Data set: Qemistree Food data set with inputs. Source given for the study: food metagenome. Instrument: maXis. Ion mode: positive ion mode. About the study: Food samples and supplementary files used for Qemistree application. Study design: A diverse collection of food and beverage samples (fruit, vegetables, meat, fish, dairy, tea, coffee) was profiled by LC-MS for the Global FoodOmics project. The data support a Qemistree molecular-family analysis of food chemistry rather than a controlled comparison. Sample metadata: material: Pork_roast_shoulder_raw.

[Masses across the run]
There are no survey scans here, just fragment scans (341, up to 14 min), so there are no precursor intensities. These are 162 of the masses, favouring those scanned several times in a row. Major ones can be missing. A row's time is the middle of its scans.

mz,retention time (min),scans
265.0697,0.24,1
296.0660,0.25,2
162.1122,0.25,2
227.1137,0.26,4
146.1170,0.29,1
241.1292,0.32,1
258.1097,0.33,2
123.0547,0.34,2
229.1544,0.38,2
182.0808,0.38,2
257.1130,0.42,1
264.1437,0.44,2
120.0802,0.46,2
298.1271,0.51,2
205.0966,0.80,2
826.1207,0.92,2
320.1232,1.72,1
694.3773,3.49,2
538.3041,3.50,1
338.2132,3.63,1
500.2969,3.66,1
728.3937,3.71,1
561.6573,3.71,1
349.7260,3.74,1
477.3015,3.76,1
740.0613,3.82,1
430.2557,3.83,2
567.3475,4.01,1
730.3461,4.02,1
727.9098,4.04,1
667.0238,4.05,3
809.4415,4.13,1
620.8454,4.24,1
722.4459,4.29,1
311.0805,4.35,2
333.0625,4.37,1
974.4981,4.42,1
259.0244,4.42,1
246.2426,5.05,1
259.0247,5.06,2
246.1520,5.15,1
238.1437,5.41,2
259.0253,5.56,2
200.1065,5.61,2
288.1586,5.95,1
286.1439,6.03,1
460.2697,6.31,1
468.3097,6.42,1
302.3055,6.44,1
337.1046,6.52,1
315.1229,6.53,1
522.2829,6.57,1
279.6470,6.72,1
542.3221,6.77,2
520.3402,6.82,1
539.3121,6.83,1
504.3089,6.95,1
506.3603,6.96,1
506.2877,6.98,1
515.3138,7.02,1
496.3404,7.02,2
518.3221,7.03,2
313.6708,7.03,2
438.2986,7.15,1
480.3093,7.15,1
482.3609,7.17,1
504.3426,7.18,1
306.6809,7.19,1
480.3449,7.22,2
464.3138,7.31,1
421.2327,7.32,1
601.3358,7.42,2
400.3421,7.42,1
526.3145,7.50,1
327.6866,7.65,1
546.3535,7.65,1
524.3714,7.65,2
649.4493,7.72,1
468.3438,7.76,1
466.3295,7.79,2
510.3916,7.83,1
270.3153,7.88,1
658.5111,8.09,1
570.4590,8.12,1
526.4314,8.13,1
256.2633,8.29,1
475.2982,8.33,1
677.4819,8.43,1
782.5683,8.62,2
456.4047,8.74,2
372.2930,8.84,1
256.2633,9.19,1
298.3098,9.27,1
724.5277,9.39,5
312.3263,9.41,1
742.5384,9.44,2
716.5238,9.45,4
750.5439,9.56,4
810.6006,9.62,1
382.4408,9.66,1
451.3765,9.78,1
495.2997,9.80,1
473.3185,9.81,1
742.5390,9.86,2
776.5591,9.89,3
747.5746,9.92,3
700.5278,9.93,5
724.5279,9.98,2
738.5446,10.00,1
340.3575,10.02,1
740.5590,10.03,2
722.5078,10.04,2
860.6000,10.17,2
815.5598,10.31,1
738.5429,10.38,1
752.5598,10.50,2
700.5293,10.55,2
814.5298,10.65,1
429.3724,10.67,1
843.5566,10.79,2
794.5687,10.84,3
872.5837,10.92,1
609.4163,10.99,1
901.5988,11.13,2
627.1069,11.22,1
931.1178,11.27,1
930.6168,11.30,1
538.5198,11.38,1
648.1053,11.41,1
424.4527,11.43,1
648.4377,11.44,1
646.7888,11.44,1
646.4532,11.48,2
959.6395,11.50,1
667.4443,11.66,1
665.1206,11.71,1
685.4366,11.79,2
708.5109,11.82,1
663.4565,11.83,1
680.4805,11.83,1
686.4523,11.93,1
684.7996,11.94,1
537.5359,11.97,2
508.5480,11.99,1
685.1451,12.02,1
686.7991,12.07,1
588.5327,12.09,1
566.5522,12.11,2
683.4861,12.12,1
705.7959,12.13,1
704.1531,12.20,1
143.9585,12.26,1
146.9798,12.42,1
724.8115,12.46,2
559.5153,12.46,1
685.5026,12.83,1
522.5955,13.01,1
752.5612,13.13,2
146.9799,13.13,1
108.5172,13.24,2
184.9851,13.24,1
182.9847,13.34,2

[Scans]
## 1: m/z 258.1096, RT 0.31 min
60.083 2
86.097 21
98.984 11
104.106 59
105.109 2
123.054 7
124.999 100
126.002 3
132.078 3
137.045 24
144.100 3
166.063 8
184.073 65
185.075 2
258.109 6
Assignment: [M+H]+, C8H20NO6P, C[N+](C)(C)CCOP(=O)([O-])OCC(O)CO, Glycero-3-phosphocholine [level 2] A positional isomer or stereoisomer could give the same spectrum. Compound class: Lipids and lipid-like molecules > Glycerophospholipids.
Fragment ions: 86.097 = C5H12N+ | 98.984 = H4O4P+ | 104.106 = C5H14NO+ choline | 124.999 = C2H6O4P+ | 166.063 = C5H13NO3P+ from *P(=O)([O-])OCC[N+](C)(C)C | 184.073 = C5H15NO4P+ phosphocholine head group | 258.109 = precursor

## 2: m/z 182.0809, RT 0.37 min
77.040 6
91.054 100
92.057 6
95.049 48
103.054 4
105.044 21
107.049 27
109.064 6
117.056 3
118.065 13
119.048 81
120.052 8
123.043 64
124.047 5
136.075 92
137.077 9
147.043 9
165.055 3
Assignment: Tyrosine, C9H11NO3, [M+H]+, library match (level 2). SMILES NC(Cc1ccc(O)cc1)C(=O)O.
Fragment ions: 91.054 = C7H7+ benzyl/tropylium | 95.049 = C6H7O+ from *c1ccc(O)cc1 | 103.054 = C8H7+ (CH5NO3 lost) | 107.049 = C7H7O+ hydroxybenzyl | 109.064 = C7H9O+ from *Cc1ccc(O)cc1 | 118.065 = C8H8N+ (CH2O2 + H2O lost) | 119.048 = C8H7O+ (CH5NO2 lost) | 123.043 = C7H7O2+ (C2H5NO lost) | 136.075 = C8H10NO+ tyrosine immonium | 147.043 = C9H7O2+ (H2O + NH3 lost) | 165.055 = C9H9O3+ (NH3 lost)

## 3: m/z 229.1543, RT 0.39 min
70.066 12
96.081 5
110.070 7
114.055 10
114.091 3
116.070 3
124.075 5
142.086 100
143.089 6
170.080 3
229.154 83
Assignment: Tentatively Tmap, CC(C(=O)N1CCCC1C(=O)[O-])[N+](C)(C)C (C11H21N2O3, [M]+).
Ranked candidates: Tmap, CC(C(=O)N1CCCC1C(=O)[O-])[N+](C)(C)C as [M]+ (68%) | C[N+](C)(C)CCC(=O)N1CCCC1C(=O)O as [M]+ (in silico) (3%) | not listed (29%)
Fragment ions: 70.066 = C4H8N+ | 96.081 = C6H10N+ | 114.055 = C5H8NO2+ | 124.075 = C7H10NO+ | 142.086 = C7H12NO2+ (C4H9NO lost) | 229.154 = precursor

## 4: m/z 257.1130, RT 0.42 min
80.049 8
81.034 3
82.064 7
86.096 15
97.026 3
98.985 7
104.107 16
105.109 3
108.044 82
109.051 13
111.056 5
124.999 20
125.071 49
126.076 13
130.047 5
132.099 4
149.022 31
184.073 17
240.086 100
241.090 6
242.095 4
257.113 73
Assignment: Tentatively 1-(beta-Ribofuranosyl)-1,4-dihydronicotinamide, NC(=O)C1=CN(C2OC(CO)C(O)C2O)C=CC1 (C11H16N2O5, [M+H]+).
Ranked candidates for C11H16N2O5 [M+H]+: 1-(beta-Ribofuranosyl)-1,4-dihydronicotinamide, NC(=O)C1=CN(C2OC(CO)C(O)C2O)C=CC1 (55%) | NC(=O)C1=CN(C2(O)COC(CO)C2O)C=CC1 (3%) | not listed (42%)
Fragment ions: 80.049 = C5H6N+ | 82.064 = C5H8N+ | 86.096 = C5H12N+ | 104.107 = C5H14NO+ | 108.044 = C6H6NO+ | 109.051 = C6H7NO+• | 111.056 = C5H7N2O+ | 124.999 = C4HN2O3+ | 125.071 = C6H9N2O+ | 149.022 = C8H5O3+ | 240.086 = C11H14NO5+ (NH3 lost) | 257.113 = precursor

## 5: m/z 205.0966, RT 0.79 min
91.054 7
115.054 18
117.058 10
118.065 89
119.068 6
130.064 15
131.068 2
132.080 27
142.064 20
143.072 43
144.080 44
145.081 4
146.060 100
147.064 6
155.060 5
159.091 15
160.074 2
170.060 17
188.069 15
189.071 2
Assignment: Tryptophan, C11H12N2O2, [M+H]+, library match (level 2). SMILES NC(Cc1c[nH]c2ccccc12)C(=O)O.
Fragment ions: 91.054 = C7H7+ | 115.054 = C9H7+ (C2H6N2O2 lost) | 117.058 = C8H7N+• | 118.065 = C8H8N+ from *c1c[nH]c2ccccc12 | 130.064 = C9H8N+ indolylmethyl (quinolinium) | 132.080 = C9H10N+ from *Cc1c[nH]c2ccccc12 | 142.064 = C10H8N+ (CH5NO2 lost) | 143.072 = C10H9N+• | 144.080 = C10H10N+ (CH3NO2 lost) | 146.060 = C9H8NO+ (C2H5NO lost) | 159.091 = C10H11N2+ tryptophan immonium | 170.060 = C11H8NO+ (H2O + NH3 lost) | 188.069 = C11H10NO2+ (NH3 lost)

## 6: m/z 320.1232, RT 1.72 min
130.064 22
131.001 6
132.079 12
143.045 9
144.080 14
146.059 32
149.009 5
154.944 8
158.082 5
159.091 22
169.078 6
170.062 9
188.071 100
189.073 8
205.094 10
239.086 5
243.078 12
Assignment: [M+H]+ of C15H17N3O5; a weak lead is aspartyltryptophan, NC(CC(=O)O)C(=O)NC(Cc1c[nH]c2ccccc12)C(=O)O or something close to it. Class: Carboxylic acids and derivatives.
Fragment ions: 130.064 = C9H8N+ | 143.045 = C5H7N2O3+ | 144.080 = C10H10N+ | 146.059 = C9H8NO+ | 158.082 = C7H12NO3+ | 159.091 = C10H11N2+ | 188.071 = C11H10NO2+

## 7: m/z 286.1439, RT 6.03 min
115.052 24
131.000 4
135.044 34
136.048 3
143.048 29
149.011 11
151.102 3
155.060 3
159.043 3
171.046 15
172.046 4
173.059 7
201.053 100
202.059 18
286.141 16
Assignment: Level 2: Piperine | C17H19NO3 | [M+H]+ | O=C(C=CC=Cc1ccc2c(c1)OCO2)N1CCCCC1 Stereochemistry is not determined. Belongs to Alkaloids and derivatives.
Fragment ions: 135.044 = C8H7O2+ | 143.048 = C10H7O+ | 159.043 = C10H7O2+ | 173.059 = C11H9O2+ from *C=CC=Cc1ccc2c(c1)OCO2 | 201.053 = C12H9O3+ from *C(=O)C=CC=Cc1ccc2c(c1)OCO2 | 286.141 = precursor

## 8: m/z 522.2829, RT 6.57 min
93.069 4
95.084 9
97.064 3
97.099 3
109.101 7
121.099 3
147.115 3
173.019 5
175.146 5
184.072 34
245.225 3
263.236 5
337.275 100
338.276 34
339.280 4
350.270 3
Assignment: Tentatively the lipid LPS 18:2 (C24H44NO9P, [M+H]+).
Fragment ions: 95.084 = C7H11+ | 109.101 = C8H13+ | 173.019 = C3H10O6P+ | 184.072 = C5H15NO4P+ | 263.236 = C18H31O+ | 337.275 = C21H37O3+

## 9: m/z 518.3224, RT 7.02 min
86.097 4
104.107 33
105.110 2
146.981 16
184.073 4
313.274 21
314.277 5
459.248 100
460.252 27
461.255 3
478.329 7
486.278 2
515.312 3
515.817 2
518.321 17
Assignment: C24H50NO7P, [M+Na]+: LPC 16:0 or an isomer (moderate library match). The spectrum gives chain length, not branching or attachment site.
Fragment ions: 86.097 = C5H12N+ | 104.107 = C5H14NO+ | 146.981 = C2H5NaO4P+ | 313.274 = C19H37O3+ | 459.248 = C21H41NaO7P+ (C3H9N lost)

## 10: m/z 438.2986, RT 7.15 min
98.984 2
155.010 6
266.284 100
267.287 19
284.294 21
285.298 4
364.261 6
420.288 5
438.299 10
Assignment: LPE O-16:1, C21H44NO6P, [M+H]+ (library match). Double-bond position and branching are not determined.
Fragment ions: 98.984 = H4O4P+ | 155.010 = C3H8O5P+ | 266.284 = C18H36N+ | 284.294 = C18H38NO+ | 364.261 = C18H39NO4P+ (C3H6O2 lost) | 420.288 = C21H43NO5P+ (H2O lost) | 438.299 = precursor

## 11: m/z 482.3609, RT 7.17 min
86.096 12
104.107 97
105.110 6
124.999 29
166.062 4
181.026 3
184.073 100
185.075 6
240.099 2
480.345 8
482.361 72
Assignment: LPC O-16:0, C24H52NO6P, [M+H]+ (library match).
Fragment ions: 86.096 = C5H12N+ | 104.107 = C5H14NO+ | 124.999 = C2H6O4P+ | 166.062 = C5H13NO3P+ | 184.073 = C5H15NO4P+ | 482.361 = precursor

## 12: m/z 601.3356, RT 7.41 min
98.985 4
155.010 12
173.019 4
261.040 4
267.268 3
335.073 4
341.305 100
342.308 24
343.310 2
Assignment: Probably LPI 18:0, C27H53O12P, as [M+H]+.
Fragment ions: 155.010 = C3H8O5P+ | 261.040 = C13H9O6+ | 341.305 = C21H41O3+

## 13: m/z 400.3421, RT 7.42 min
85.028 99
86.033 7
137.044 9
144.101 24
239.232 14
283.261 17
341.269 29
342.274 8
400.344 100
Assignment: Level 3: CAR 16:0 | C23H45NO4 | [M+H]+.
Fragment ions: 85.028 = C4H5O2+ | 144.101 = C7H14NO2+ | 283.261 = C18H35O2+ | 341.269 = C20H37O4+ (C3H9N lost) | 400.344 = precursor

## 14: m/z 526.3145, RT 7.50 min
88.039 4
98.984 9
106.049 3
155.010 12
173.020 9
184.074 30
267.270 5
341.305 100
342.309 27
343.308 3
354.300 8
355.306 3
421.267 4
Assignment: Tentatively the lipid LPS 18:0 (C24H48NO9P, [M+H]+).
Fragment ions: 88.039 = C3H6NO2+ | 98.984 = H4O4P+ | 155.010 = C3H8O5P+ | 173.020 = C3H10O6P+ | 184.074 = C5H15NO4P+ | 341.305 = C21H41O3+ | 354.300 = C21H40NO3+

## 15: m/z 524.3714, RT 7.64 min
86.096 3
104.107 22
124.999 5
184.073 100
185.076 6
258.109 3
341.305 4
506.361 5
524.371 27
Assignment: Level 3: LPC 18:0 | C26H54NO7P | [M+H]+.
Fragment ions: 104.107 = C5H14NO+ | 124.999 = C2H6O4P+ | 184.073 = C5H15NO4P+ | 341.305 = C21H41O3+ | 506.361 = C26H53NO6P+ (H2O lost) | 524.371 = precursor

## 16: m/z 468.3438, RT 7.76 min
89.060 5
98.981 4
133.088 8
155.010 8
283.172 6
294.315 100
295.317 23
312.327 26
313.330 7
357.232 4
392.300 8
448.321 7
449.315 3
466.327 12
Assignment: Probably LPE O-18:0, C23H50NO6P, as [M+H]+.
Fragment ions: 155.010 = C3H8O5P+ | 294.315 = C20H40N+ | 312.327 = C20H42NO+

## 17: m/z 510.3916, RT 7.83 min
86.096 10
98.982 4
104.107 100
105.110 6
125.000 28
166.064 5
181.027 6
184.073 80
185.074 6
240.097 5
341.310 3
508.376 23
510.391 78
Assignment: C26H56NO6P, seen as [M+H]+: LPC O-18:0. The spectrum gives chain length, not branching or attachment site. Compound class: ether lysophosphatidylcholine.
Fragment ions: 86.096 = C5H12N+ | 104.107 = C5H14NO+ | 125.000 = C2H6O4P+ | 184.073 = C5H15NO4P+ | 510.391 = precursor

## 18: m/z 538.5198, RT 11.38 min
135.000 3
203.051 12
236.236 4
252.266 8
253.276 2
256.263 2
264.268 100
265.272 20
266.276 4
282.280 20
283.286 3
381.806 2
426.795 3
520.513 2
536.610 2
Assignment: The fragments point to ceramide: Cer 18:1;O2/16:0, C34H67NO3, [M+H]+.
Fragment ions: 236.236 = C16H30N+ | 252.266 = C17H34N+ | 264.268 = C18H34N+ | 282.280 = C18H36NO+

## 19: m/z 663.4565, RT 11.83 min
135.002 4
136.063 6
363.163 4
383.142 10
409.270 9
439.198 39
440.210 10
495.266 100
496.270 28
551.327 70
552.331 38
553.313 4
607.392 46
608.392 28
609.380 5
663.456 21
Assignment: C42H63O4P, seen as [M+H]+. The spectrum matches Tris(2,4-di-tert-butylphenyl)phosphate, c1cc(C(C)(C)C)cc(C(C)(C)C)c1OP(=O)(Oc1ccc(C(C)(C)C)cc1C(C)(C)C)Oc1ccc(C(C)(C)C)cc1C(C)(C)C (MSI level 2). Isomers are not excluded.
Fragment ions: 383.142 = C22H24O4P+ | 495.266 = C30H40O4P+ | 551.327 = C34H48O4P+ | 552.331 = C34H49O4P+• | 607.392 = C38H56O4P+ (C4H8 lost) | 663.456 = precursor

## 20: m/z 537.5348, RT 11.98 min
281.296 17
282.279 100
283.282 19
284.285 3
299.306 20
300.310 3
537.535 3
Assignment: [M+H]+ of C34H68N2O2; a weak lead is N-[2-(hexadecanoylamino)ethyl]hexadecanamide, CCCCCCCCCCCCCCCC(=O)NCCNC(=O)CCCCCCCCCCCCCCC or something close to it. Class: Fatty Acyls.
Fragment ions: 281.296 = C18H37N2+ | 282.279 = C18H36NO+ | 299.306 = C18H39N2O+ | 537.535 = precursor

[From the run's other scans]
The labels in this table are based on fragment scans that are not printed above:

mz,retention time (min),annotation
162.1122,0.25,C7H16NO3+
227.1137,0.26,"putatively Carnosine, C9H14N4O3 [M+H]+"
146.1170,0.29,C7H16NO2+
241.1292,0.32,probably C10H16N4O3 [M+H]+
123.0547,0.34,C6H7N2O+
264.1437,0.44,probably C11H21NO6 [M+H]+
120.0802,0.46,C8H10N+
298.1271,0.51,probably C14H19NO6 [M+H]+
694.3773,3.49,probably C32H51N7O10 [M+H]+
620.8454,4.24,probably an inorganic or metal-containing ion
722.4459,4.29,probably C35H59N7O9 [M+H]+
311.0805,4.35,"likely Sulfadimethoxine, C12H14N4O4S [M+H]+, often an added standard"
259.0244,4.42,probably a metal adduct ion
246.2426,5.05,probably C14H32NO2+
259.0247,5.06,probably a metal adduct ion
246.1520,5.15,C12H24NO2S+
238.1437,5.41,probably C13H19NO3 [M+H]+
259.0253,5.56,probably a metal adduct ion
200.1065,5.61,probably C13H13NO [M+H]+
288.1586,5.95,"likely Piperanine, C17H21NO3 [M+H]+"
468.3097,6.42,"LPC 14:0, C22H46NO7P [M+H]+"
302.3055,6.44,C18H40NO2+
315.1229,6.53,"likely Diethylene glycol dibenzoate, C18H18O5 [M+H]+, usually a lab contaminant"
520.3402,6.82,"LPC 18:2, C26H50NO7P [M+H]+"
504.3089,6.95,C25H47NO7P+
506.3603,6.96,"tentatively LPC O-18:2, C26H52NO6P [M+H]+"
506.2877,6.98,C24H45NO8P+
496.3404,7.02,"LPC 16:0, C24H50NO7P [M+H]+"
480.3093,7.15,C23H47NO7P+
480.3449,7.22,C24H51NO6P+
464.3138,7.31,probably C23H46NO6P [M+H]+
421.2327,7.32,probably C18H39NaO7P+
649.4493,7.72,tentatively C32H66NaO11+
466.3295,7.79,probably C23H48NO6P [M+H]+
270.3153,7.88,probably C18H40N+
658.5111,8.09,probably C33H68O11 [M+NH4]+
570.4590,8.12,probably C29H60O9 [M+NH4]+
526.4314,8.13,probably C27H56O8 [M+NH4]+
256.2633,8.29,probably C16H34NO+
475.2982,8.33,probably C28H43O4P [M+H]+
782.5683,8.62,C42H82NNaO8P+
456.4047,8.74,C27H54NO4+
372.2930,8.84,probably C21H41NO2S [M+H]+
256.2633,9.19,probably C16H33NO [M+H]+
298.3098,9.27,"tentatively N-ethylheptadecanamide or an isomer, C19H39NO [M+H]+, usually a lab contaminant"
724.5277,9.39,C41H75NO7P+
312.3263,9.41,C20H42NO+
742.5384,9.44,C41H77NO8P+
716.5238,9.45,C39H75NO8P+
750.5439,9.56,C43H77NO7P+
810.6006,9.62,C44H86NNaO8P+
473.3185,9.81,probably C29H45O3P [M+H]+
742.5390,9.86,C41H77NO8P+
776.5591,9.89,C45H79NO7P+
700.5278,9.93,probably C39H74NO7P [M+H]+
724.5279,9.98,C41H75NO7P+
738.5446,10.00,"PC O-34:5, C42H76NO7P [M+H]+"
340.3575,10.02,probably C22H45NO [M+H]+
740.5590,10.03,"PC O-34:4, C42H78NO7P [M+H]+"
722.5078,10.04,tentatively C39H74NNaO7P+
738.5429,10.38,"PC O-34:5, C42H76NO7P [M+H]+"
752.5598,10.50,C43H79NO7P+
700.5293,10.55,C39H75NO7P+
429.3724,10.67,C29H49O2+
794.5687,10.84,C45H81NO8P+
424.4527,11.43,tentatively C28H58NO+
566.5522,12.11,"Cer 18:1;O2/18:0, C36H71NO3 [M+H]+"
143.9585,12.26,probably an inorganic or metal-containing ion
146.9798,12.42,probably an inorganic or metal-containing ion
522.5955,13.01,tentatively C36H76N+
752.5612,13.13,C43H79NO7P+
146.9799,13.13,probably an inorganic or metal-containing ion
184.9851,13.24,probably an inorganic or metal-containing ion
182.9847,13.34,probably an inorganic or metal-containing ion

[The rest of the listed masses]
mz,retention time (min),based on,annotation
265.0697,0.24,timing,probably [M+K]+ of the molecule that gives 227.1137 (putatively Carnosine)
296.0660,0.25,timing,probably [M+K]+ of the molecule that gives 258.1097 (putatively Glycero-3-phosphocholine)
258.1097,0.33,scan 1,"putatively Glycero-3-phosphocholine, C8H20NO6P [M+H]+"
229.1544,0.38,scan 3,"tentatively Tmap, C11H21N2O3 [M]+"
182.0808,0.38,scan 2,"putatively Tyrosine, C9H11NO3 [M+H]+"
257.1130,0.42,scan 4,"tentatively 1-(beta-Ribofuranosyl)-1,4-dihydronicotinamide, C11H16N2O5 [M+H]+"
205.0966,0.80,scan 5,"putatively Tryptophan, C11H12N2O2 [M+H]+"
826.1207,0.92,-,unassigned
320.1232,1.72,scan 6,"tentatively aspartyltryptophan or an isomer, C15H17N3O5 [M+H]+"
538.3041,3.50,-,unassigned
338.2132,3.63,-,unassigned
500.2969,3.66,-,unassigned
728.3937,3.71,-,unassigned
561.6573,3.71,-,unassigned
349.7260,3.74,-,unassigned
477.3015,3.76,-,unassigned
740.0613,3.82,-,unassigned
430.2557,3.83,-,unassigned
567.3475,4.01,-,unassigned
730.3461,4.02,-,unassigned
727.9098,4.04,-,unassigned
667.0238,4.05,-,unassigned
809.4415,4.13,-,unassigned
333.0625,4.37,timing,"probably [M+Na]+ of the molecule that gives 311.0805 (likely Sulfadimethoxine), often an added standard"
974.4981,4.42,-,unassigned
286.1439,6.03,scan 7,"putatively Piperine, C17H19NO3 [M+H]+"
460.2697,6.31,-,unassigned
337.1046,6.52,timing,"probably [M+Na]+ of the molecule that gives 315.1229 (likely Diethylene glycol dibenzoate), usually a lab contaminant"
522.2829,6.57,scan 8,"tentatively LPS 18:2, C24H44NO9P [M+H]+"
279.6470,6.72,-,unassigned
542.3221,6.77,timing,probably [M+Na]+ of the molecule that gives 520.3402 (LPC 18:2)
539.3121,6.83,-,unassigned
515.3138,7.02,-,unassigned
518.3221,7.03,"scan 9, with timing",probably [M+Na]+ of the molecule that gives 496.3404 (LPC 16:0)
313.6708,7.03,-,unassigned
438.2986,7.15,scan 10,"putatively LPE O-16:1, C21H44NO6P [M+H]+"
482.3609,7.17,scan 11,"putatively LPC O-16:0, C24H52NO6P [M+H]+"
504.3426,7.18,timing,probably [M+Na]+ of the molecule that gives 482.3609 (putatively LPC O-16:0)
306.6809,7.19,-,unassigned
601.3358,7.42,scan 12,"likely LPI 18:0, C27H53O12P [M+H]+"
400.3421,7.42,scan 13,"CAR 16:0, C23H45NO4 [M+H]+"
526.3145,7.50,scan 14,"tentatively LPS 18:0, C24H48NO9P [M+H]+"
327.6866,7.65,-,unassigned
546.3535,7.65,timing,probably [M+Na]+ of the molecule that gives 524.3714 (LPC 18:0)
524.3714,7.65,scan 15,"LPC 18:0, C26H54NO7P [M+H]+"
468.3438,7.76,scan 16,"likely LPE O-18:0, C23H50NO6P [M+H]+"
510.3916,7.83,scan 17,"putatively LPC O-18:0, C26H56NO6P [M+H]+"
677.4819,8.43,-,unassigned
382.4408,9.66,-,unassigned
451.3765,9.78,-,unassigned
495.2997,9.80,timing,probably [M+Na]+ of the molecule that gives 473.3185 (C29H45O3P)
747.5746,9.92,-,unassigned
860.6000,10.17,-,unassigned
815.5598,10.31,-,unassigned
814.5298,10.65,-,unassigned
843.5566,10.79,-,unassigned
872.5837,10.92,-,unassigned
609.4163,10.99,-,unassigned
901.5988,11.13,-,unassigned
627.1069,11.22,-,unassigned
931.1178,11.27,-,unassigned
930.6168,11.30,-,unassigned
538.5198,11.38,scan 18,"Cer 18:1;O2/16:0, C34H67NO3 [M+H]+"
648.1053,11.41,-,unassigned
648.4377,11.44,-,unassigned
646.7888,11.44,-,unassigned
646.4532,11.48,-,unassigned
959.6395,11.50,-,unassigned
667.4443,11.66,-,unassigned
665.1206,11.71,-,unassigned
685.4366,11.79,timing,"probably [M+Na]+ of the molecule that gives 663.4565 (putatively Tris(2,4-di-tert-butylphenyl)phosphate), usually a lab contaminant"
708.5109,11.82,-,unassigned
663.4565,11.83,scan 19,"putatively Tris(2,4-di-tert-butylphenyl)phosphate, C42H63O4P [M+H]+, usually a lab contaminant"
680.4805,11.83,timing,"probably [M+NH4]+ of the molecule that gives 663.4565 (putatively Tris(2,4-di-tert-butylphenyl)phosphate), usually a lab contaminant"
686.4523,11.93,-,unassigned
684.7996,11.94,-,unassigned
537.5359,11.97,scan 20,"tentatively N-[2-(hexadecanoylamino)ethyl]hexadecanamide or an isomer, C34H68N2O2 [M+H]+, usually a lab contaminant"
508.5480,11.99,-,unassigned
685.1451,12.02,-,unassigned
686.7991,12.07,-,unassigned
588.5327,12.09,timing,probably [M+Na]+ of the molecule that gives 566.5522 (Cer 18:1;O2/18:0)
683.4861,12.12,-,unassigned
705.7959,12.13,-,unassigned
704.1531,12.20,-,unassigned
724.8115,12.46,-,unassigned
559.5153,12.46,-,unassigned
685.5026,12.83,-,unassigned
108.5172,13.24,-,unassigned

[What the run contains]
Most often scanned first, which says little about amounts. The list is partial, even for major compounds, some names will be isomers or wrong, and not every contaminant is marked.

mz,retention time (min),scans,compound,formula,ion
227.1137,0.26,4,putatively Carnosine,C9H14N4O3,[M+H]+
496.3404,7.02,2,LPC 16:0,C24H50NO7P,[M+H]+
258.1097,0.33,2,putatively Glycero-3-phosphocholine,C8H20NO6P,[M+H]+
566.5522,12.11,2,Cer 18:1;O2/18:0,C36H71NO3,[M+H]+
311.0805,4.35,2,"likely Sulfadimethoxine, often an added standard",C12H14N4O4S,[M+H]+
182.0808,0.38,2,putatively Tyrosine,C9H11NO3,[M+H]+
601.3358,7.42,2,likely LPI 18:0,C27H53O12P,[M+H]+
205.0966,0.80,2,putatively Tryptophan,C11H12N2O2,[M+H]+
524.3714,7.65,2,LPC 18:0,C26H54NO7P,[M+H]+
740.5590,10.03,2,PC O-34:4,C42H78NO7P,[M+H]+
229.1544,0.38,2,tentatively Tmap,C11H21N2O3,[M]+
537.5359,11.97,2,"tentatively N-[2-(hexadecanoylamino)ethyl]hexadecanamide or an isomer, usually a lab contaminant",C34H68N2O2,[M+H]+
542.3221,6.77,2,LPC 18:2,C26H50NO7P,probably [M+Na]+
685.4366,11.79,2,"putatively Tris(2,4-di-tert-butylphenyl)phosphate, usually a lab contaminant",C42H63O4P,probably [M+Na]+
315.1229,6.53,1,"likely Diethylene glycol dibenzoate, usually a lab contaminant",C18H18O5,[M+H]+
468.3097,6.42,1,LPC 14:0,C22H46NO7P,[M+H]+
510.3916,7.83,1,putatively LPC O-18:0,C26H56NO6P,[M+H]+
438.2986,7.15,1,putatively LPE O-16:1,C21H44NO6P,[M+H]+
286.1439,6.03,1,putatively Piperine,C17H19NO3,[M+H]+
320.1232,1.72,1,tentatively aspartyltryptophan or an isomer,C15H17N3O5,[M+H]+
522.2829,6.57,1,tentatively LPS 18:2,C24H44NO9P,[M+H]+
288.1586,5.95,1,likely Piperanine,C17H21NO3,[M+H]+
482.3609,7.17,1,putatively LPC O-16:0,C24H52NO6P,[M+H]+
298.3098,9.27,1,"tentatively N-ethylheptadecanamide or an isomer, usually a lab contaminant",C19H39NO,[M+H]+
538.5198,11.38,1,Cer 18:1;O2/16:0,C34H67NO3,[M+H]+
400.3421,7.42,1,CAR 16:0,C23H45NO4,[M+H]+
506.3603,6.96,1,tentatively LPC O-18:2,C26H52NO6P,[M+H]+
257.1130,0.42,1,"tentatively 1-(beta-Ribofuranosyl)-1,4-dihydronicotinamide",C11H16N2O5,[M+H]+
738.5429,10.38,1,PC O-34:5,C42H76NO7P,[M+H]+
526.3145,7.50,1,tentatively LPS 18:0,C24H48NO9P,[M+H]+
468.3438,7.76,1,likely LPE O-18:0,C23H50NO6P,[M+H]+